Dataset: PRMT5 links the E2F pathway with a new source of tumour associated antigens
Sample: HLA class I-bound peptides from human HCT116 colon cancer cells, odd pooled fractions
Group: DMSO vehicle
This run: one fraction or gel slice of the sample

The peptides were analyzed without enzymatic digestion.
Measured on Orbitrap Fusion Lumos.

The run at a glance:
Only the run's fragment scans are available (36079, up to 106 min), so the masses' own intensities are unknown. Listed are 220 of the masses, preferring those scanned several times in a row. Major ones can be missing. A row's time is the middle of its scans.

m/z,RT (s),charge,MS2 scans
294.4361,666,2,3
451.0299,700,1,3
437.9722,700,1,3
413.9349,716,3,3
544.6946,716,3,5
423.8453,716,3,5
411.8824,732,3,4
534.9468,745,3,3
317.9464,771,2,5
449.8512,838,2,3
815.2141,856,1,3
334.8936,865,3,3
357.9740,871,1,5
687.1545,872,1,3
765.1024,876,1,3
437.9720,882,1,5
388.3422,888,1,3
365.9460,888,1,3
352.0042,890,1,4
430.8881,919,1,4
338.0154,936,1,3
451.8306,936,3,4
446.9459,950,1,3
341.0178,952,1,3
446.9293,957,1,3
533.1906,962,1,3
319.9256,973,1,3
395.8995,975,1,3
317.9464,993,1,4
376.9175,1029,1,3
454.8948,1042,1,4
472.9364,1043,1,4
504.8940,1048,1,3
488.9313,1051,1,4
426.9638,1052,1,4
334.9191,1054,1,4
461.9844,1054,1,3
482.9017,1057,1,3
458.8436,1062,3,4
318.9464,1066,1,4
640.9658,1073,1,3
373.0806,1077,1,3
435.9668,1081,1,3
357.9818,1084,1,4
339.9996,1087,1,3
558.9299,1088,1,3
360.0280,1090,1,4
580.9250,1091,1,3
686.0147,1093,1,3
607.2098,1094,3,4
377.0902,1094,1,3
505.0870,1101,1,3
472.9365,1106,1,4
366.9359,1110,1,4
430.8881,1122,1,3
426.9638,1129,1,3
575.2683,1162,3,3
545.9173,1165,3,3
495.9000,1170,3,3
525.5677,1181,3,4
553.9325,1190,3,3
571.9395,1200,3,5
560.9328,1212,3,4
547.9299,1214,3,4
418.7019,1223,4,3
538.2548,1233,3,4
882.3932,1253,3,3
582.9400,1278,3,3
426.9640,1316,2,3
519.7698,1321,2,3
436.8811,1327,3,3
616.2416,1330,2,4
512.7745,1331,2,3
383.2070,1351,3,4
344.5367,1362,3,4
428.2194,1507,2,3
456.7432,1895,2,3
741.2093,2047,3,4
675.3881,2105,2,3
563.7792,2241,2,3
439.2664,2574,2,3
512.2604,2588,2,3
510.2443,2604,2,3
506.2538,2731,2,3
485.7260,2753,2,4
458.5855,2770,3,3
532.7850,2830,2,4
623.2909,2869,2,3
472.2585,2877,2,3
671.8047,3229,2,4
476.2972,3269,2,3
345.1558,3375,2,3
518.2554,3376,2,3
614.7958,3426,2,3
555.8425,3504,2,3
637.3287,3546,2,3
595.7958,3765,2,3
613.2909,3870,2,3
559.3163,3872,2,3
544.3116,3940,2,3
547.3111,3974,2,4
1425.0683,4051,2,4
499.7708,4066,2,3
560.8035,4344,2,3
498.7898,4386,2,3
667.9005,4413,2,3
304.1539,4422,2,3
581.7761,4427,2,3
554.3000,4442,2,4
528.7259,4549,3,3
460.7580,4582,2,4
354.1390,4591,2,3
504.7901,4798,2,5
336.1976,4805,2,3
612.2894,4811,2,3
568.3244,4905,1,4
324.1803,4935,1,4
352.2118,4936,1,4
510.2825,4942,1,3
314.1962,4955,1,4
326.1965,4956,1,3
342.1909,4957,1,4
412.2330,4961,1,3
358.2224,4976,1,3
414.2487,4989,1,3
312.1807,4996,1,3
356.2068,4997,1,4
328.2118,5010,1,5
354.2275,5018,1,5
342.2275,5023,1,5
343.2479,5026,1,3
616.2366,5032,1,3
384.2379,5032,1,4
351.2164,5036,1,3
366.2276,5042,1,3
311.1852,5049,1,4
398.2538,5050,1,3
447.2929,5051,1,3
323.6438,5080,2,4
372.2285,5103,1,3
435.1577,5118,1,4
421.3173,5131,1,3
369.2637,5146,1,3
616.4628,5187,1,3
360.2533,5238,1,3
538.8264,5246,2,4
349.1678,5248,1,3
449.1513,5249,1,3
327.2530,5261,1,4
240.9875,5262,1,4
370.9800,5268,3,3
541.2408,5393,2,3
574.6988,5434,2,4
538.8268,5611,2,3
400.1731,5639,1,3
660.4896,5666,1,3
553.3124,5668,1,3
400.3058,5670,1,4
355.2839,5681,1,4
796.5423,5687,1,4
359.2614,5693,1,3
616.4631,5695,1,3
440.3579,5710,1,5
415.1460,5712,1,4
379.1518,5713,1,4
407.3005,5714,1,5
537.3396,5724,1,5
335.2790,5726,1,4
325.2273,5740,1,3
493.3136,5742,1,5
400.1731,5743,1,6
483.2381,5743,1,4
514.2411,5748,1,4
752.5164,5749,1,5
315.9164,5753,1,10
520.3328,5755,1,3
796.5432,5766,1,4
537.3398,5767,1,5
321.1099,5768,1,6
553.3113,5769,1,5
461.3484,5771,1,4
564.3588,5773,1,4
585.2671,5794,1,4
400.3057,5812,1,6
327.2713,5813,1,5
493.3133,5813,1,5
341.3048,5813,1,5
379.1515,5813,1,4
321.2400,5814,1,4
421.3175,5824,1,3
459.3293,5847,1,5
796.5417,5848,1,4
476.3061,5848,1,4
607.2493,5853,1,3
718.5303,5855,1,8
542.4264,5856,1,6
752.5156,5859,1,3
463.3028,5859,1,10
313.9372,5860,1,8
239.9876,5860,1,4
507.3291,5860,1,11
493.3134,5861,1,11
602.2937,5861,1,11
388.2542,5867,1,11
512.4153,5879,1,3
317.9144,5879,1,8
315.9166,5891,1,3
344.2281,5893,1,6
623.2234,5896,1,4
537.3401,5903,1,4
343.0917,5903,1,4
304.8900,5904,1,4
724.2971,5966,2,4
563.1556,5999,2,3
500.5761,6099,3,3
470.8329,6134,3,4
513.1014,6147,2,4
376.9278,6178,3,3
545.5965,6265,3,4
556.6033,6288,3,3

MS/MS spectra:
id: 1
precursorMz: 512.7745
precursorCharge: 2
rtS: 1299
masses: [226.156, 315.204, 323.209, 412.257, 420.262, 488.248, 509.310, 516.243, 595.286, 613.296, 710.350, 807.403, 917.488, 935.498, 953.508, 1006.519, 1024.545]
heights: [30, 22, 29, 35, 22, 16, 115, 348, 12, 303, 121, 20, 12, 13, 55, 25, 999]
Interpretation: RETEPPPKA - very strong
Protein: DNA ligase 1 (LIG1, P18858)
Annotated peaks:
internal PK	226.156
y(3)	315.204
internal PPK	323.209
y(4)	412.257
internal PPPK	420.262
a(4)	488.248
y(5)	509.310
b(4)	516.243
b(5)-18	595.286
b(5)	613.296
b(6)	710.350
b(7)	807.403
b(8)-18	917.488
b(8)	935.498
parent	1024.545

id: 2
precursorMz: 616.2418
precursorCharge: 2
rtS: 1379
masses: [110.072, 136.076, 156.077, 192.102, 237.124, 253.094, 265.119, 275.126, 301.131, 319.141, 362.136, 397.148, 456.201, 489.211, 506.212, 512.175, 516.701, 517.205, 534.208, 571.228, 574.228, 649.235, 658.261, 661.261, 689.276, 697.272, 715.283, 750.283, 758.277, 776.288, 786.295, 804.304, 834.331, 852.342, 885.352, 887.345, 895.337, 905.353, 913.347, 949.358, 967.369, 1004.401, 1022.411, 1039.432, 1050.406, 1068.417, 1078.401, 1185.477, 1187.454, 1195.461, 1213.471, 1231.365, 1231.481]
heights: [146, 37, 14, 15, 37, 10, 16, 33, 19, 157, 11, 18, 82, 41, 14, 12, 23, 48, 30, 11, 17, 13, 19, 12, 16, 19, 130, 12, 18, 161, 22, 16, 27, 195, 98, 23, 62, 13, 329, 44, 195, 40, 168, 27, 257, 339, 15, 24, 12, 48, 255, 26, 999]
Interpretation: YTDHGSDHHY - very strong
Protein: RNA-binding protein 7 (RBM7, Q9Y580)
Annotated peaks:
Imm-H	110.072
Imm-Y	136.076
a(2)	237.124
internal DH	253.094
b(2)	265.119
internal HH	275.126
y(2)-18	301.131
y(2)	319.141
b(3)-18	362.136
internal DHGS	397.148
y(3)	456.201
a(4)	489.211
b(9)-18^2+	516.701
b(4)	517.205
y(4)	571.228
b(5)	574.228
y(5)	658.261
b(6)	661.261
y(6)-18	697.272
y(6)	715.283
b(7)-18	758.277
b(7)	776.288
y(7)-18	834.331
y(7)	852.342
a(8)	885.352
b(8)-18	895.337
b(8)	913.347
y(8)-18	949.358
y(8)	967.369
a(9)	1022.411
b(9)	1050.406
y(9)	1068.417
parent	1231.481

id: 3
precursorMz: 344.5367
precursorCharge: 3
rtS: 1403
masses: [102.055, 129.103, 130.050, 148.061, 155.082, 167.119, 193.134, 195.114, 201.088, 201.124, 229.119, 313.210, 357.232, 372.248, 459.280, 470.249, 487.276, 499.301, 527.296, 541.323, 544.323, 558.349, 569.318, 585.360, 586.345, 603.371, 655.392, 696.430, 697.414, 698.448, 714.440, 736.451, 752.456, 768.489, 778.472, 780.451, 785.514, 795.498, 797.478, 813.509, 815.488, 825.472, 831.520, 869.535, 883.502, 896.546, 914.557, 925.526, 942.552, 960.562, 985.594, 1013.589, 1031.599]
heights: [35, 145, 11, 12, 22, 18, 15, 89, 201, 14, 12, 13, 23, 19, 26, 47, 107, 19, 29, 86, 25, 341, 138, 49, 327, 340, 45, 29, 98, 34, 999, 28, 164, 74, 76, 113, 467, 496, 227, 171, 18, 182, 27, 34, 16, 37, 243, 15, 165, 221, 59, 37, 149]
Interpretation: RRSSVKVEA - very strong
Protein: NGFI-A-binding protein 2 (NAB2, Q15742)
Annotated peaks:
Imm-E	102.055
y(2)-18	201.088
internal VE-28	201.124
internal VE	229.119
b(2)	313.210
a(3)	372.248
a(4)	459.280
b(4)-17	470.249
b(4)	487.276
a(5)	558.349
b(5)-17	569.318
b(5)	586.345
b(6)-18	696.430
b(6)-17	697.414
b(6)	714.440
a(7)	785.514
b(7)-18	795.498
b(7)	813.509
a(8)	914.557
b(8)-17	925.526
b(8)	942.552
parent	1031.599

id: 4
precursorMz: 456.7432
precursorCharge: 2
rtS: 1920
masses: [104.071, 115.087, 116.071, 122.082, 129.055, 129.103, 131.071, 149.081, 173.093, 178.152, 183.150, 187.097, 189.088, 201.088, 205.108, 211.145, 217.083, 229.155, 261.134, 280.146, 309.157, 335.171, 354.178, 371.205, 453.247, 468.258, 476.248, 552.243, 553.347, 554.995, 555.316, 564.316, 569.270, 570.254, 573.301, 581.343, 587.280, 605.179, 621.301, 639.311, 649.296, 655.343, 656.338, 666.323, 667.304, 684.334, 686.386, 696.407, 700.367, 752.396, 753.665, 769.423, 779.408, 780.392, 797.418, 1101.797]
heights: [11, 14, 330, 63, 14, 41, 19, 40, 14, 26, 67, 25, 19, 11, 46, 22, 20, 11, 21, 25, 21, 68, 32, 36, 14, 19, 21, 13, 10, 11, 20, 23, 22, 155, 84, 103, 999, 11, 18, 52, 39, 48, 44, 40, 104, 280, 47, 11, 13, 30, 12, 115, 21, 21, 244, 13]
Interpretation: SEKGGQPLP - very strong
Protein: Gametogenetin-binding protein 2 (GGNBP2, Q9H3C7)
Annotated peaks:
y(1)	116.071
a(2)	189.088
y(2)-18	211.145
b(2)	217.083
y(2)	229.155
internal KGGQ	371.205
b(6)-18	569.270
b(6)-17	570.254
b(6)	587.280
a(7)	656.338
b(7)-18	666.323
b(7)-17	667.304
b(7)	684.334
y(7)	696.407
a(8)	769.423
b(8)-18	779.408
b(8)-17	780.392
b(8)	797.418

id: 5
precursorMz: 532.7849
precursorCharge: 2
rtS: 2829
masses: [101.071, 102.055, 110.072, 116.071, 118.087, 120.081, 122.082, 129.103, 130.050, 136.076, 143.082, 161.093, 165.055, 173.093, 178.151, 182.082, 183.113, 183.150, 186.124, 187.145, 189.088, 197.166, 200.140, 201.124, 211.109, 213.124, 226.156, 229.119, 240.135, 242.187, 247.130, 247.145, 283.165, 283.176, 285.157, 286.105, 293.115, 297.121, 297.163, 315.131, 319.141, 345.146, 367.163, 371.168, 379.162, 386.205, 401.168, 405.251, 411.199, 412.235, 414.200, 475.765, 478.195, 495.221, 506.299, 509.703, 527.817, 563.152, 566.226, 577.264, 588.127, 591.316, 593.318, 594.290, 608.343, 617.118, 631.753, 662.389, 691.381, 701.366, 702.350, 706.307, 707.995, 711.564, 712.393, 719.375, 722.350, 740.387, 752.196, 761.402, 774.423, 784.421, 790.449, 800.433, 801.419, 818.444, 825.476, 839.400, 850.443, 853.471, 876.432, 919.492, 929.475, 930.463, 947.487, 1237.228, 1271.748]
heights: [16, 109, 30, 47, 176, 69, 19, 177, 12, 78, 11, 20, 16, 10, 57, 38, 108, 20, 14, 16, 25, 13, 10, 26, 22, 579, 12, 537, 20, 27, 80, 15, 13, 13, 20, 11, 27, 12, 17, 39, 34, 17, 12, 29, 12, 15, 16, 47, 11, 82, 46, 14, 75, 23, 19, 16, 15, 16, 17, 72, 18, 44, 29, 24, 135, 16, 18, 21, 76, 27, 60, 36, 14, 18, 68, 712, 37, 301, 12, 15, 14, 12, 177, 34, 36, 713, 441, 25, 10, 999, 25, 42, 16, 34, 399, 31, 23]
Interpretation: KIYEGQVEV - very strong
Protein: Large ribosomal subunit protein uL18 (RPL5, P46777)
Annotated peaks:
Imm-Q	101.071
Imm-E	102.055
y(1)	118.087
Imm-Y	136.076
y(2)-18	229.119
b(2)	242.187
y(2)	247.130
internal GQV	285.157
internal EGQ-18	297.121
internal EGQ	315.131
b(3)	405.251
internal EGQV	414.200
internal YEGQ	478.195
b(5)	591.316
a(6)	691.381
b(6)-18	701.366
b(6)-17	702.350
b(6)	719.375
a(7)	790.449
b(7)-18	800.433
b(7)-17	801.419
b(7)	818.444
a(8)	919.492
b(8)-18	929.475
b(8)-17	930.463
b(8)	947.487

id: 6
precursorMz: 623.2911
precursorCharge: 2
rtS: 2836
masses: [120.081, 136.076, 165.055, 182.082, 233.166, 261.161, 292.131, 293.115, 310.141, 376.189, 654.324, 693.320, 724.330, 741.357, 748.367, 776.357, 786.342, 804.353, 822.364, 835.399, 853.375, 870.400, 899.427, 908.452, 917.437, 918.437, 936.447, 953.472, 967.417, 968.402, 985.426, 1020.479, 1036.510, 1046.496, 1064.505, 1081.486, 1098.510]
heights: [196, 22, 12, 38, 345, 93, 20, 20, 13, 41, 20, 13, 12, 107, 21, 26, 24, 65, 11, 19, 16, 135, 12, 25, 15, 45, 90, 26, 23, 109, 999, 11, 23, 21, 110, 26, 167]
Interpretation: FLDESRSTQY - very strong
Protein: RuvB-like 2 (RUVBL2, Q9Y230)
Annotated peaks:
Imm-F	120.081
Imm-Y	136.076
y(1)	182.082
a(2)	233.166
b(2)	261.161
y(2)-18	292.131
y(2)-17	293.115
y(2)	310.141
b(3)	376.189
y(5)	654.324
y(6)-17	724.330
y(6)	741.357
b(6)	748.367
b(7)	835.399
y(7)-17	853.375
y(7)	870.400
a(8)	908.452
b(8)-18	918.437
b(8)	936.447
y(8)-18	967.417
y(8)-17	968.402
y(8)	985.426
a(9)	1036.510
b(9)-18	1046.496
b(9)	1064.505
y(9)-17	1081.486
y(9)	1098.510

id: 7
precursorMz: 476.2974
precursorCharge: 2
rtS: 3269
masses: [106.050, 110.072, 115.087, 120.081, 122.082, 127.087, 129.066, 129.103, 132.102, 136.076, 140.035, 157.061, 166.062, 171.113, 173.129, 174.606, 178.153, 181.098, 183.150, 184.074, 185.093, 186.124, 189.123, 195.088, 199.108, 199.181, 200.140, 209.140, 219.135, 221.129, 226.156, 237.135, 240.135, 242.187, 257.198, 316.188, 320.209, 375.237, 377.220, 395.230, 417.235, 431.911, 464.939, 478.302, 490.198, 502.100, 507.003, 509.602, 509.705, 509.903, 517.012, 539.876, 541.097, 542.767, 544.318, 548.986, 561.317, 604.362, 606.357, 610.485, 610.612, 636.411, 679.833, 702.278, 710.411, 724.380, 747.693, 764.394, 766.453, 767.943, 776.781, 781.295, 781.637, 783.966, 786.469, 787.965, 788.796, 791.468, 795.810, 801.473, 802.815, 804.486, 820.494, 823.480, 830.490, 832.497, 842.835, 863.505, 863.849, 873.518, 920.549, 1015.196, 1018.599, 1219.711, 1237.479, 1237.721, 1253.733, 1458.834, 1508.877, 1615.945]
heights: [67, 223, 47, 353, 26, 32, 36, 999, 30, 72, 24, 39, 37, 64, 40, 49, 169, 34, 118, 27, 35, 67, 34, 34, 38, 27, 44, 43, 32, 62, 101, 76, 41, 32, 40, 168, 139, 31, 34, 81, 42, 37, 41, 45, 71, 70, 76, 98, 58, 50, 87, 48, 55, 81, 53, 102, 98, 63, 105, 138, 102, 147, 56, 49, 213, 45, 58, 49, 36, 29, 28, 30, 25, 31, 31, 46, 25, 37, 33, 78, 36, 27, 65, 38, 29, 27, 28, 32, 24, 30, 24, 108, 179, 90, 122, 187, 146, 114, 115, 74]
Interpretation: KIPPVTPSI - strong
Protein: Arrestin domain-containing protein 4 (ARRDC4, Q8NCT1)
Annotated peaks:
y(1)	132.102
y(2)	219.135
b(2)	242.187
y(3)	316.188
y(4)	417.235
b(6)	636.411
y(7)	710.411
b(8)	820.494

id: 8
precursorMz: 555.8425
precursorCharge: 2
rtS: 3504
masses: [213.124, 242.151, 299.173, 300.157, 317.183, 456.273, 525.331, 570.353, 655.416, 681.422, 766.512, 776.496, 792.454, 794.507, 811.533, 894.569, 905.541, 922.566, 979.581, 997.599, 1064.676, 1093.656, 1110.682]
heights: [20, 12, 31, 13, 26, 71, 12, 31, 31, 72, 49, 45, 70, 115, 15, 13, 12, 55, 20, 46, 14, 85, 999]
Interpretation: RLWPKIQGL - very strong
Protein: DNA damage-inducible transcript 4 protein (DDIT4, Q9NX09)
Annotated peaks:
y(3)-18	299.173
y(3)-17	300.157
y(3)	317.183
b(3)	456.273
y(6)	655.416
b(5)	681.422
a(6)	766.512
b(6)-18	776.496
b(6)	794.507
a(7)	894.569
b(7)-17	905.541
b(7)	922.566
b(8)	979.581
parent	1110.682

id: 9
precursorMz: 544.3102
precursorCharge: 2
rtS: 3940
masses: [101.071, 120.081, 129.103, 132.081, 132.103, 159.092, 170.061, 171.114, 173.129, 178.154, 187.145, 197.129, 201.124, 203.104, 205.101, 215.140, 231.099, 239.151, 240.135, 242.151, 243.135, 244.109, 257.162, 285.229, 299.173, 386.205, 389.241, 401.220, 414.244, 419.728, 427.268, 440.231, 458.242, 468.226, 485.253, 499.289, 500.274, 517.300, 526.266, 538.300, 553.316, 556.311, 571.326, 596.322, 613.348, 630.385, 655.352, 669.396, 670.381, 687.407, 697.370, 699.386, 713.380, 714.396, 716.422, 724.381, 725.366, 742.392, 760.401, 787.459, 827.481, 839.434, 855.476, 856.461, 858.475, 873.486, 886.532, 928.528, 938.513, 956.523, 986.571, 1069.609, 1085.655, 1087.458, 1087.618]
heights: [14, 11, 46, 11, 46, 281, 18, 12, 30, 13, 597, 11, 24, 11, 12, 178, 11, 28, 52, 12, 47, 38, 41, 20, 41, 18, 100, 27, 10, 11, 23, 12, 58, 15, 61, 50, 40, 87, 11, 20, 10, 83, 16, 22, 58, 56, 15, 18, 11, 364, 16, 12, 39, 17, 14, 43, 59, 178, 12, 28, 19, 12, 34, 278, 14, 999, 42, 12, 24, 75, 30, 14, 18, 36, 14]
Interpretation: TLWGIQKEL - very strong
Protein: L-lactate dehydrogenase A chain (LDHA, P00338)
Annotated peaks:
Imm-Q	101.071
y(1)	132.103
Imm-W	159.092
internal GI	171.114
a(2)	187.145
b(2)-18	197.129
b(2)	215.140
internal IQ	242.151
y(2)-18	243.135
internal WG	244.109
internal QK	257.162
internal GIQ	299.173
internal QKE	386.205
y(3)	389.241
b(3)	401.220
b(7)^2+	414.244
internal GIQK	427.268
b(4)-18	440.231
b(4)	458.242
internal WGIQ	485.253
y(4)-18	499.289
y(4)-17	500.274
y(4)	517.300
b(5)-18	553.316
b(5)	571.326
y(5)	630.385
y(6)-18	669.396
y(6)-17	670.381
y(6)	687.407
b(6)	699.386
b(7)	827.481
y(7)-18	855.476
y(7)-17	856.461
y(7)	873.486
a(8)	928.528
b(8)-18	938.513
b(8)	956.523
y(8)	986.571
parent	1087.618

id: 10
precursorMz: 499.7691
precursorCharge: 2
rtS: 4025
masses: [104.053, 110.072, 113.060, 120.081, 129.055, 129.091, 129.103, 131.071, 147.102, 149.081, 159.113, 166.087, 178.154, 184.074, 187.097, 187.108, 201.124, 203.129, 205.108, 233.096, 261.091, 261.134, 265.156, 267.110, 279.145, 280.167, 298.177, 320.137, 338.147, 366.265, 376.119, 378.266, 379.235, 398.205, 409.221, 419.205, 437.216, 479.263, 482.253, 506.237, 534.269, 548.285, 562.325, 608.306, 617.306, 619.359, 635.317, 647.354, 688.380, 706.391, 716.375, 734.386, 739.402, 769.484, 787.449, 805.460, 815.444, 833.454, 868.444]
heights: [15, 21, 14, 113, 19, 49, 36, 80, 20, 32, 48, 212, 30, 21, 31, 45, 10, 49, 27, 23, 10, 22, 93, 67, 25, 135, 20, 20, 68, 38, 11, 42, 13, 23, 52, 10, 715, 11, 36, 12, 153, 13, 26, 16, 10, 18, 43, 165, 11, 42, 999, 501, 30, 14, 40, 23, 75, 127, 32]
Interpretation: HEAVPLSVF - very strong
Protein: Tubulin polyglutamylase complex subunit 1 (TPGS1, Q6ZTW0)
Annotated peaks:
Imm-H	110.072
Imm-F	120.081
internal SV-28	159.113
y(1)	166.087
internal SV	187.108
internal LS	201.124
y(2)	265.156
b(2)	267.110
internal PLS-18	280.167
internal PLS	298.177
b(3)-18	320.137
b(3)	338.147
a(4)	409.221
b(4)-18	419.205
b(4)	437.216
b(5)	534.269
y(5)	562.325
a(6)	619.359
b(6)	647.354
a(7)	706.391
b(7)-18	716.375
b(7)	734.386
a(8)	805.460
b(8)-18	815.444
b(8)	833.454

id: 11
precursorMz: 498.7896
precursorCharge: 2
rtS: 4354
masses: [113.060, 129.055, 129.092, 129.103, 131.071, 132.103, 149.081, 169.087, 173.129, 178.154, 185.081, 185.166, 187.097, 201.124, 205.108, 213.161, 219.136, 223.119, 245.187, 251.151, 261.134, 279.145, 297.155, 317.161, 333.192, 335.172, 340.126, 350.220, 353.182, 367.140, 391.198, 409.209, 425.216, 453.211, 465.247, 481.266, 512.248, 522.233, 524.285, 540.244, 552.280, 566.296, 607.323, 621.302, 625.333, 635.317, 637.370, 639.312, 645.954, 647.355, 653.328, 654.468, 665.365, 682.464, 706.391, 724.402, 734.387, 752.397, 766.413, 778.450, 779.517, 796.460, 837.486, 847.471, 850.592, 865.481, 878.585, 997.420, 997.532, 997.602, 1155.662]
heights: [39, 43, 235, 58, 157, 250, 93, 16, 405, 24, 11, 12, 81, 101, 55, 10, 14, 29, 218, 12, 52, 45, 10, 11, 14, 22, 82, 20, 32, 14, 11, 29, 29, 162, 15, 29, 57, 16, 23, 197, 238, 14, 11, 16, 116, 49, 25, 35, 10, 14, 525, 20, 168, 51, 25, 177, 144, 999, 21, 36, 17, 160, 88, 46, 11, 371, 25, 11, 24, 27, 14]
Interpretation: SLSDHIVLL - strong; alternatively SLSHDIVLL - very weak
Two adjacent residues could be the other way round.
Protein: Integrin alpha-3 (ITGA3, P26006)
Annotated peaks for the first candidate:
y(1)	132.103
a(2)	173.129
internal IV-28	185.166
b(2)	201.124
internal IV	213.161
y(2)	245.187
internal HI	251.151
internal SDH	340.126
internal HIV	350.220
internal LSDH	453.211
internal DHIV	465.247
a(5)	512.248
b(5)-18	522.233
b(5)	540.244
a(6)	625.333
b(6)-18	635.317
b(6)	653.328
a(7)	724.402
b(7)-18	734.387
b(7)	752.397
y(7)-18	778.450
y(7)	796.460
a(8)	837.486
b(8)-18	847.471
b(8)	865.481

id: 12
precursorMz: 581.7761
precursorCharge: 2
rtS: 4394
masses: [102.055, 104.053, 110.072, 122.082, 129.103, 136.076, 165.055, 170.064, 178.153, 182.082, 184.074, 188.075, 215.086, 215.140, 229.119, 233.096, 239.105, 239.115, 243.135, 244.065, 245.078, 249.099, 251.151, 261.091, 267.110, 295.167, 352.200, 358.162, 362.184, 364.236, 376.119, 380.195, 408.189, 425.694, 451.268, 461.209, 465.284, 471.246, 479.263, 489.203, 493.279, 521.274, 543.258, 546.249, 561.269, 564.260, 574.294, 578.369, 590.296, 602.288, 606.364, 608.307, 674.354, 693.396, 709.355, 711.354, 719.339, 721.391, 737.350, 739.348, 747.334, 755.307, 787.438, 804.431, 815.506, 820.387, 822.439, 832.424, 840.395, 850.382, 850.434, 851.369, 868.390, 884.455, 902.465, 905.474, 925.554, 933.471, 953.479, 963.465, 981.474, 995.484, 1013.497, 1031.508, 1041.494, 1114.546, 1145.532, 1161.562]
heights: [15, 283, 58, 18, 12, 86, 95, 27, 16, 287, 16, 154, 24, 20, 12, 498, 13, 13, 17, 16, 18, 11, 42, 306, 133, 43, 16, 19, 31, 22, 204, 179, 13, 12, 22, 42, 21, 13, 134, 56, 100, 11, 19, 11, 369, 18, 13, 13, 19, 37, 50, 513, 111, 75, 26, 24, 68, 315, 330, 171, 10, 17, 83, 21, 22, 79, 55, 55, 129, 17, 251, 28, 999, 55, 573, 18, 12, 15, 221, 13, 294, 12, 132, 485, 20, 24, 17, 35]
Interpretation: MEDLIHEIY - very strong
Protein: Large ribosomal subunit protein uL30 (RPL7, P18124)
Annotated peaks:
Imm-E	102.055
Imm-M	104.053
Imm-H	110.072
Imm-Y	136.076
y(1)	182.082
internal EI-28	215.140
internal DL	229.119
a(2)	233.096
internal HE-28	239.115
internal EI	243.135
internal ED	245.078
internal HE-18	249.099
internal IH	251.151
b(2)	261.091
internal HE	267.110
y(2)	295.167
internal EDL	358.162
internal IHE-18	362.184
internal LIH	364.236
b(3)	376.119
internal IHE	380.195
b(7)-18^2+	425.694
a(4)	461.209
internal EDLI	471.246
internal DLIH	479.263
b(4)	489.203
internal LIHE	493.279
y(4)-18	543.258
y(4)	561.269
a(5)	574.294
b(5)	602.288
y(5)	674.354
a(6)	711.354
b(6)	739.348
y(6)	787.438
a(7)	840.395
b(7)-18	850.382
b(7)	868.390
y(7)-18	884.455
y(7)	902.465
a(8)	953.479
b(8)-18	963.465
b(8)	981.474
y(8)-18	1013.497
y(8)	1031.508

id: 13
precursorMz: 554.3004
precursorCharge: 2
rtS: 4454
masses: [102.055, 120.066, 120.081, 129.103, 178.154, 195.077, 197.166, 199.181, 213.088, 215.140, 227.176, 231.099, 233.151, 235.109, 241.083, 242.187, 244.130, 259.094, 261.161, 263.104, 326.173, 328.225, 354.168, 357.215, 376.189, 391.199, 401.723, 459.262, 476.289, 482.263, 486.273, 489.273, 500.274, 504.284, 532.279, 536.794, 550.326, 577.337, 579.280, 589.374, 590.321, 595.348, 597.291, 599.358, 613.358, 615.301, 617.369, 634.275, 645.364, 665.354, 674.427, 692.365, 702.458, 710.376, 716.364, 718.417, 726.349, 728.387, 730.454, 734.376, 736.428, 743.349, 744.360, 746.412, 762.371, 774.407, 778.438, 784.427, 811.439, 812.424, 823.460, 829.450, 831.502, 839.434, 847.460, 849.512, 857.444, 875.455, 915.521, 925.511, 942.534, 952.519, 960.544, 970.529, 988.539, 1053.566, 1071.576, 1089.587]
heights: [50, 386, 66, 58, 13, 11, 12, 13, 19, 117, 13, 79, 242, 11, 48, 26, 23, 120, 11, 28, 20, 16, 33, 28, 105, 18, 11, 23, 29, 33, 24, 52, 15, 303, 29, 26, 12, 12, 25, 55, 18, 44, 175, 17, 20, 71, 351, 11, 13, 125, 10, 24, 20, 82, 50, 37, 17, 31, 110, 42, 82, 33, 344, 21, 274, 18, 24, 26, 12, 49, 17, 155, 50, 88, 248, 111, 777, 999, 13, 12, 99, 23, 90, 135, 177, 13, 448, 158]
Interpretation: EEIKDFLLT - very strong
Protein: Large ribosomal subunit protein eL38 (RPL38, P63173)
Annotated peaks:
a(1)	102.055
y(1)	120.066
Imm-F	120.081
internal LL-28	199.181
y(2)-18	215.140
internal LL	227.176
a(2)	231.099
y(2)	233.151
internal DF-28	235.109
b(2)-18	241.083
internal IK	242.187
internal KD	244.130
b(2)	259.094
internal FL	261.161
internal DF	263.104
y(3)-18	328.225
b(3)-18	354.168
internal IKD	357.215
internal DFL	376.189
internal KDF	391.199
b(4)-18	482.263
internal DFLL	489.273
b(4)	500.274
internal IKDF	504.284
y(5)-18	590.321
b(5)-18	597.291
b(5)	615.301
y(6)-18	718.417
a(6)	734.376
y(6)	736.428
b(6)-18	744.360
b(6)	762.371
y(7)-18	831.502
a(7)	847.460
y(7)	849.512
b(7)-18	857.444
b(7)	875.455
y(8)-18	960.544
b(8)-18	970.529
b(8)	988.539

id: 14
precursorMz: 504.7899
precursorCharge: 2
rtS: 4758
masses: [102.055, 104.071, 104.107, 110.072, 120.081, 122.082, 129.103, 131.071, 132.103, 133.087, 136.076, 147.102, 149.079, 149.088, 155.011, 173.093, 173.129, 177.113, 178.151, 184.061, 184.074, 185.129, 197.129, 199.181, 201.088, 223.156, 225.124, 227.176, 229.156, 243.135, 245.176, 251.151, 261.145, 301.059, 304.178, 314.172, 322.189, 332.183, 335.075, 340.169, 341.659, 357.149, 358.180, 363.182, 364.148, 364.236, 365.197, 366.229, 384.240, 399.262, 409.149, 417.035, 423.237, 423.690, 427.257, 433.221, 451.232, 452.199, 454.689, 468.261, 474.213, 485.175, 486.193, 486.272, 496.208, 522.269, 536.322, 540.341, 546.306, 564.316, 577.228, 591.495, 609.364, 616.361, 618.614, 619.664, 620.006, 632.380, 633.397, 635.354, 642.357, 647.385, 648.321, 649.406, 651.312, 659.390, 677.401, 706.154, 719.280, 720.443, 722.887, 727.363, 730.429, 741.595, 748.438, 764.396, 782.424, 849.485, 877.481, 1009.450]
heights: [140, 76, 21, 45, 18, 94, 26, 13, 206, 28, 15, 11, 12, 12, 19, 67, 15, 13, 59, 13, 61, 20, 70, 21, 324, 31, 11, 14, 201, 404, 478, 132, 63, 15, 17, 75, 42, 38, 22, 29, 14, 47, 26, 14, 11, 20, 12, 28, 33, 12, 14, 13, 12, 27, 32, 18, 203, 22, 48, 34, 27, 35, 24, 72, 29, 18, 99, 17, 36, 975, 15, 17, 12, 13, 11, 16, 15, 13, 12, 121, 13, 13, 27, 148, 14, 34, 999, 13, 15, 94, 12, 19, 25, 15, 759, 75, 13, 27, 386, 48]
Interpretation: HLAELIAEL - very strong
Protein: E3 ubiquitin-protein ligase TRIM11 (TRIM11, Q96F44)
Annotated peaks:
Imm-E	102.055
Imm-H	110.072
y(1)	132.103
internal AE-28	173.093
internal LA	185.129
internal LI-28	199.181
internal AE	201.088
a(2)	223.156
internal LI	227.176
y(2)-18	243.135
b(2)	251.151
y(2)	261.145
b(3)-18	304.178
y(3)-18	314.172
b(3)	322.189
y(3)	332.183
a(4)	423.237
y(4)-18	427.257
b(4)-18	433.221
b(4)	451.232
a(5)	536.322
y(5)-18	540.341
b(5)-18	546.306
b(5)	564.316
a(6)	649.406
b(6)-18	659.390
b(6)	677.401
a(7)	720.443
b(7)-18	730.429
b(7)	748.438
a(8)	849.485
b(8)	877.481

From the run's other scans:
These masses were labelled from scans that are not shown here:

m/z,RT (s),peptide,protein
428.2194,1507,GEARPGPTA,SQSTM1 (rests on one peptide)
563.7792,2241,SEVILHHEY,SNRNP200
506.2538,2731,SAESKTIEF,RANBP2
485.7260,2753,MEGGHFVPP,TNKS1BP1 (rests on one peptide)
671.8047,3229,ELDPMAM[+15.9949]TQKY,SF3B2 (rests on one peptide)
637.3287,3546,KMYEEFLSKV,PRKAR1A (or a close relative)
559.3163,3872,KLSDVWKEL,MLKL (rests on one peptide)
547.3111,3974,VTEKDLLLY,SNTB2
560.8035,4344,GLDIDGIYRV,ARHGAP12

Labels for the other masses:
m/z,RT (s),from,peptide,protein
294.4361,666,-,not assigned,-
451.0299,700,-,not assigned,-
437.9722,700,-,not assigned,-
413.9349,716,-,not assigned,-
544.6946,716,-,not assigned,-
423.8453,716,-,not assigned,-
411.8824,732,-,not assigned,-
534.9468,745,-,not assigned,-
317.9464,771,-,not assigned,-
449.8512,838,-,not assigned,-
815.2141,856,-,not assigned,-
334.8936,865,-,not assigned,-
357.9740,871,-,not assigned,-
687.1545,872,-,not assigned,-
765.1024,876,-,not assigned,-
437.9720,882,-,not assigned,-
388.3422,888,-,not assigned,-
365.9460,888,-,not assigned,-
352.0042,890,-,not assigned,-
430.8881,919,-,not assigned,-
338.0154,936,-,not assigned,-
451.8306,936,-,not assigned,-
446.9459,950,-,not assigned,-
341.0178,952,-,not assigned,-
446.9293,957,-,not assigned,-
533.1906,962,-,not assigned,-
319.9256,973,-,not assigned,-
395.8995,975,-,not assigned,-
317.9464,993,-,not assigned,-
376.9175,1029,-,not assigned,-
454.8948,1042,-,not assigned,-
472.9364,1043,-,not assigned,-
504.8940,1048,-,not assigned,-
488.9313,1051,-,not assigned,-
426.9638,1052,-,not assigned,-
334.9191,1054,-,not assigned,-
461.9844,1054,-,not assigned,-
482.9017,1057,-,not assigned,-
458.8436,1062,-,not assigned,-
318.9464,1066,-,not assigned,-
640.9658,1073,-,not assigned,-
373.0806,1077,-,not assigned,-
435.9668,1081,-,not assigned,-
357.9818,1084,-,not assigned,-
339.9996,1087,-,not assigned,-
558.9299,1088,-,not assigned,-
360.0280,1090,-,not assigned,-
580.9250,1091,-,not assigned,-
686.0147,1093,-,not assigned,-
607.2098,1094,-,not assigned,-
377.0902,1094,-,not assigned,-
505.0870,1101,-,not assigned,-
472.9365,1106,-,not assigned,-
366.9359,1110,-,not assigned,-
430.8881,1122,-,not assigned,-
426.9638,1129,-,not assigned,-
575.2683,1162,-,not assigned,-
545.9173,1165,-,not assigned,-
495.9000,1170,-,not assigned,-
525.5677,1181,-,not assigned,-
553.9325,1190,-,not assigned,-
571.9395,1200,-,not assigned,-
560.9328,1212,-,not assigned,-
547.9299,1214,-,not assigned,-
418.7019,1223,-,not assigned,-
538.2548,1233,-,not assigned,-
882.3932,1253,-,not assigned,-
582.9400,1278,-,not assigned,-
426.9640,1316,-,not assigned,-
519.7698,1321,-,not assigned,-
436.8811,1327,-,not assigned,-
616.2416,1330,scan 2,YTDHGSDHHY,RBM7
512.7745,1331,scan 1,RETEPPPKA,LIG1
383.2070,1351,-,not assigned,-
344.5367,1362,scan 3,RRSSVKVEA,NAB2
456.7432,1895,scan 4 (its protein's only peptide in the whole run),SEKGGQPLP,GGNBP2 (rests on one peptide)
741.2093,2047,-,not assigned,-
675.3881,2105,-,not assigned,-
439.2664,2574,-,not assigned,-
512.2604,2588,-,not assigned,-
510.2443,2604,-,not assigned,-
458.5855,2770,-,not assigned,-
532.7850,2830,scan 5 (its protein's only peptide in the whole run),KIYEGQVEV,RPL5 (rests on one peptide)
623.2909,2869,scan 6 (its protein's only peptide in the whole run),FLDESRSTQY,RUVBL2 (rests on one peptide)
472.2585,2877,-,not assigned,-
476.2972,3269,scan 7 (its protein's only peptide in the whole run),KIPPVTPSI,ARRDC4 (rests on one peptide)
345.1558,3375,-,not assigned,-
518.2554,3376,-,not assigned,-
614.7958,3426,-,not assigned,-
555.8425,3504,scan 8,RLWPKIQGL,DDIT4
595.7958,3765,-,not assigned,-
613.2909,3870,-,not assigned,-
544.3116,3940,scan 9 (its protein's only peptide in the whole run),TLWGIQKEL,LDHA (rests on one peptide)
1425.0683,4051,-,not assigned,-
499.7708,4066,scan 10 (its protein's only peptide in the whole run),HEAVPLSVF,TPGS1 (rests on one peptide)
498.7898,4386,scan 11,SLSDHIVLL,ITGA3
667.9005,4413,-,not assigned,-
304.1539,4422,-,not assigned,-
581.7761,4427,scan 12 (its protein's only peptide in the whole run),MEDLIHEIY,RPL7 (rests on one peptide)
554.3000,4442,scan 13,EEIKDFLLT,RPL38
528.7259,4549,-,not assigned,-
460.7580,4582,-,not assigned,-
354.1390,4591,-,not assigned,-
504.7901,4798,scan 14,HLAELIAEL,TRIM11
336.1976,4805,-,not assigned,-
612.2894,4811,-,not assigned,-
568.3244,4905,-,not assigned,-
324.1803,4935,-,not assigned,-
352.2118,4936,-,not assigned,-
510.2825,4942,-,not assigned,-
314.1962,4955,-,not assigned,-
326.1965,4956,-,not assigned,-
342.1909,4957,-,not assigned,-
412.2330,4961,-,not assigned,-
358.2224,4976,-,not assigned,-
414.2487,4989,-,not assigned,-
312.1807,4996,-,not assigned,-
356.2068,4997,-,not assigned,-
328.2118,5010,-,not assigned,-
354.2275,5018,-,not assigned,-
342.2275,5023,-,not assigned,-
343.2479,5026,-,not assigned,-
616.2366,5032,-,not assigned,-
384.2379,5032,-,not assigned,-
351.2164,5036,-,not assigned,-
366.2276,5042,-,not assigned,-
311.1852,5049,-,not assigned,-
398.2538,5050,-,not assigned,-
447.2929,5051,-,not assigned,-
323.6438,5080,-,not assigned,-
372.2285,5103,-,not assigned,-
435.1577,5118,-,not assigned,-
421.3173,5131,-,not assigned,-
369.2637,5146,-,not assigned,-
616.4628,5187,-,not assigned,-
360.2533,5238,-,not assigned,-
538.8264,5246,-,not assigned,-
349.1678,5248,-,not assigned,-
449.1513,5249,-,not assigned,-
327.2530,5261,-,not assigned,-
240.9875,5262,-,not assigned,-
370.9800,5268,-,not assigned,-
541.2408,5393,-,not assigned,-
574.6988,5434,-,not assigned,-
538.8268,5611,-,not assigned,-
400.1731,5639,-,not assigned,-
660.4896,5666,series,"probably a PEG-type polymer or detergent, one of a series 44.026 Da apart in neutral mass",-
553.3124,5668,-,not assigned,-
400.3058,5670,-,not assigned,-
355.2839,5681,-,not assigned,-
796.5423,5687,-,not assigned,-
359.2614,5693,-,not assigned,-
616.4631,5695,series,"probably a PEG-type polymer or detergent, one of a series 44.026 Da apart in neutral mass",-
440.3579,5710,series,"probably a PEG-type polymer or detergent, one of a series 44.026 Da apart in neutral mass",-
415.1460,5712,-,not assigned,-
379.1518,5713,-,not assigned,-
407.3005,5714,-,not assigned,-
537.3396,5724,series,"probably a PEG-type polymer or detergent, one of a series 44.026 Da apart in neutral mass",-
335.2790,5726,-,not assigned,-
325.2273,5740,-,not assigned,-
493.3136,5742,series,"probably a PEG-type polymer or detergent, one of a series 44.026 Da apart in neutral mass",-
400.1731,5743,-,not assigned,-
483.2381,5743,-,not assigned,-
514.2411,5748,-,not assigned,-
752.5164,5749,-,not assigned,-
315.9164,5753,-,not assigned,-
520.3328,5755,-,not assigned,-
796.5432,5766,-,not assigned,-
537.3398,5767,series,"probably a PEG-type polymer or detergent, one of a series 44.026 Da apart in neutral mass",-
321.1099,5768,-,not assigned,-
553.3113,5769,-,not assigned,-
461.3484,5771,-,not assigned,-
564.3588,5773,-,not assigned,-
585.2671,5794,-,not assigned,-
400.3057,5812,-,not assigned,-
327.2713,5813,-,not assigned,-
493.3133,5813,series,"probably a PEG-type polymer or detergent, one of a series 44.026 Da apart in neutral mass",-
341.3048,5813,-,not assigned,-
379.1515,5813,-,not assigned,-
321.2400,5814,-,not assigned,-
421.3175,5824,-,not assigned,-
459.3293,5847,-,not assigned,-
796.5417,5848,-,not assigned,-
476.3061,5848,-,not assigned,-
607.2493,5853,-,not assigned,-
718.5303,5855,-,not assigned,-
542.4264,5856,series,"probably a PEG-type polymer or detergent, one of a series 44.026 Da apart in neutral mass",-
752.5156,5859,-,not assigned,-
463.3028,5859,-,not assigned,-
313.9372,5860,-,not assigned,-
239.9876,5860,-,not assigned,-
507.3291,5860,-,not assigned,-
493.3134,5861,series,"probably a PEG-type polymer or detergent, one of a series 44.026 Da apart in neutral mass",-
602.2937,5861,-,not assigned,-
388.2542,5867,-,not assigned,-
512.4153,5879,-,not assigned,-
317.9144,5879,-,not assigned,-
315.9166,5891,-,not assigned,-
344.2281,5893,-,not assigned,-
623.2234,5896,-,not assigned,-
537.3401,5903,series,"probably a PEG-type polymer or detergent, one of a series 44.026 Da apart in neutral mass",-
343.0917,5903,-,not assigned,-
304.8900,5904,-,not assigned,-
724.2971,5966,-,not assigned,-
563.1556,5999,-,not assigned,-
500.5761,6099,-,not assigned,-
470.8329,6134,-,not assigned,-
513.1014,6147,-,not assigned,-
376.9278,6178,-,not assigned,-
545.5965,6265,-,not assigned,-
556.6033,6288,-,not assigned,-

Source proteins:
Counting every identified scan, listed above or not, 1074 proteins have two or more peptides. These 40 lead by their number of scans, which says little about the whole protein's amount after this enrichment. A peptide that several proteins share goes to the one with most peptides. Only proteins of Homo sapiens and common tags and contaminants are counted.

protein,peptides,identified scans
"Small ribosomal subunit protein uS2B (RPSA2, A0A8I5KQE6) (or a close relative)",2,66
"Ubiquitin-like FUBI-ribosomal protein eS30 fusion protein (FAU, P62861)",17,35
"Non-histone chromosomal protein HMG-17 (HMGN2, P05204)",16,25
"26S proteasome non-ATPase regulatory subunit 2 (PSMD2, Q13200)",3,25
"Keratin, type II cytoskeletal 8 (KRT8, P05787)",19,22
"Plectin (PLEC, Q15149)",17,20
"Heterogeneous nuclear ribonucleoprotein F (HNRNPF, P52597)",5,20
"Keratin, type I cytoskeletal 19 (KRT19, P08727)",16,19
"Myosin-9 (MYH9, P35579)",11,16
"Beta-2-microglobulin (B2M, P61769)",8,16
"E3 ubiquitin/ISG15 ligase TRIM25 (TRIM25, Q14258)",4,16
"Ubiquitin-ribosomal protein eL40 fusion protein (UBA52, P62987)",8,15
"HLA class I histocompatibility antigen, A alpha chain (HLA-A, P04439)",7,15
"RNA-binding protein 7 (RBM7, Q9Y580)",4,15
"Clathrin heavy chain 1 (CLTC, Q00610)",12,14
"Coatomer subunit gamma-1 (COPG1, Q9Y678)",8,14
"Asparagine synthetase [glutamine-hydrolyzing] (ASNS, P08243)",6,14
"Cytoplasmic dynein 1 heavy chain 1 (DYNC1H1, Q14204)",13,13
"Junction plakoglobin (JUP, P14923)",9,12
"Prelamin-A/C (LMNA, P02545)",9,12
"Elongation factor 1-alpha 1 (EEF1A1, P68104) (or a close relative)",7,12
"Elongation factor 2 (EEF2, P13639)",5,12
"Hypoxia-inducible factor 1-alpha (HIF1A, Q16665)",2,12
"Signal peptidase complex subunit 2 (SPCS2, Q15005)",6,11
"Bifunctional glutamate/proline--tRNA ligase (EPRS1, P07814)",5,11
"Fatty acid synthase (FASN, P49327)",10,10
"Keratin, type I cytoskeletal 18 (KRT18, P05783)",9,10
"Integrator complex subunit 1 (INTS1, Q8N201)",6,10
"U5 small nuclear ribonucleoprotein 200 kDa helicase (SNRNP200, O75643)",6,10
"E3 ubiquitin-protein ligase HUWE1 (HUWE1, Q7Z6Z7)",6,10
"Protein arginine N-methyltransferase 1 (PRMT1, Q99873)",3,10
"Casein kinase II subunit alpha (CSNK2A1, P68400) (or a close relative)",3,10
"Catenin alpha-1 (CTNNA1, P35221)",7,9
"Heat shock protein HSP 90-beta (HSP90AB1, P08238)",7,9
"Protocadherin Fat 1 (FAT1, Q14517)",7,9
"Talin-1 (TLN1, Q9Y490)",7,9
"DNA (cytosine-5)-methyltransferase 1 (DNMT1, P26358)",6,9
"3-hydroxy-3-methylglutaryl-coenzyme A reductase (HMGCR, P04035)",6,9
"Spectrin beta chain, non-erythrocytic 1 (SPTBN1, Q01082)",5,9
"Small ribosomal subunit protein eS4, X isoform (RPS4X, P62701)",5,9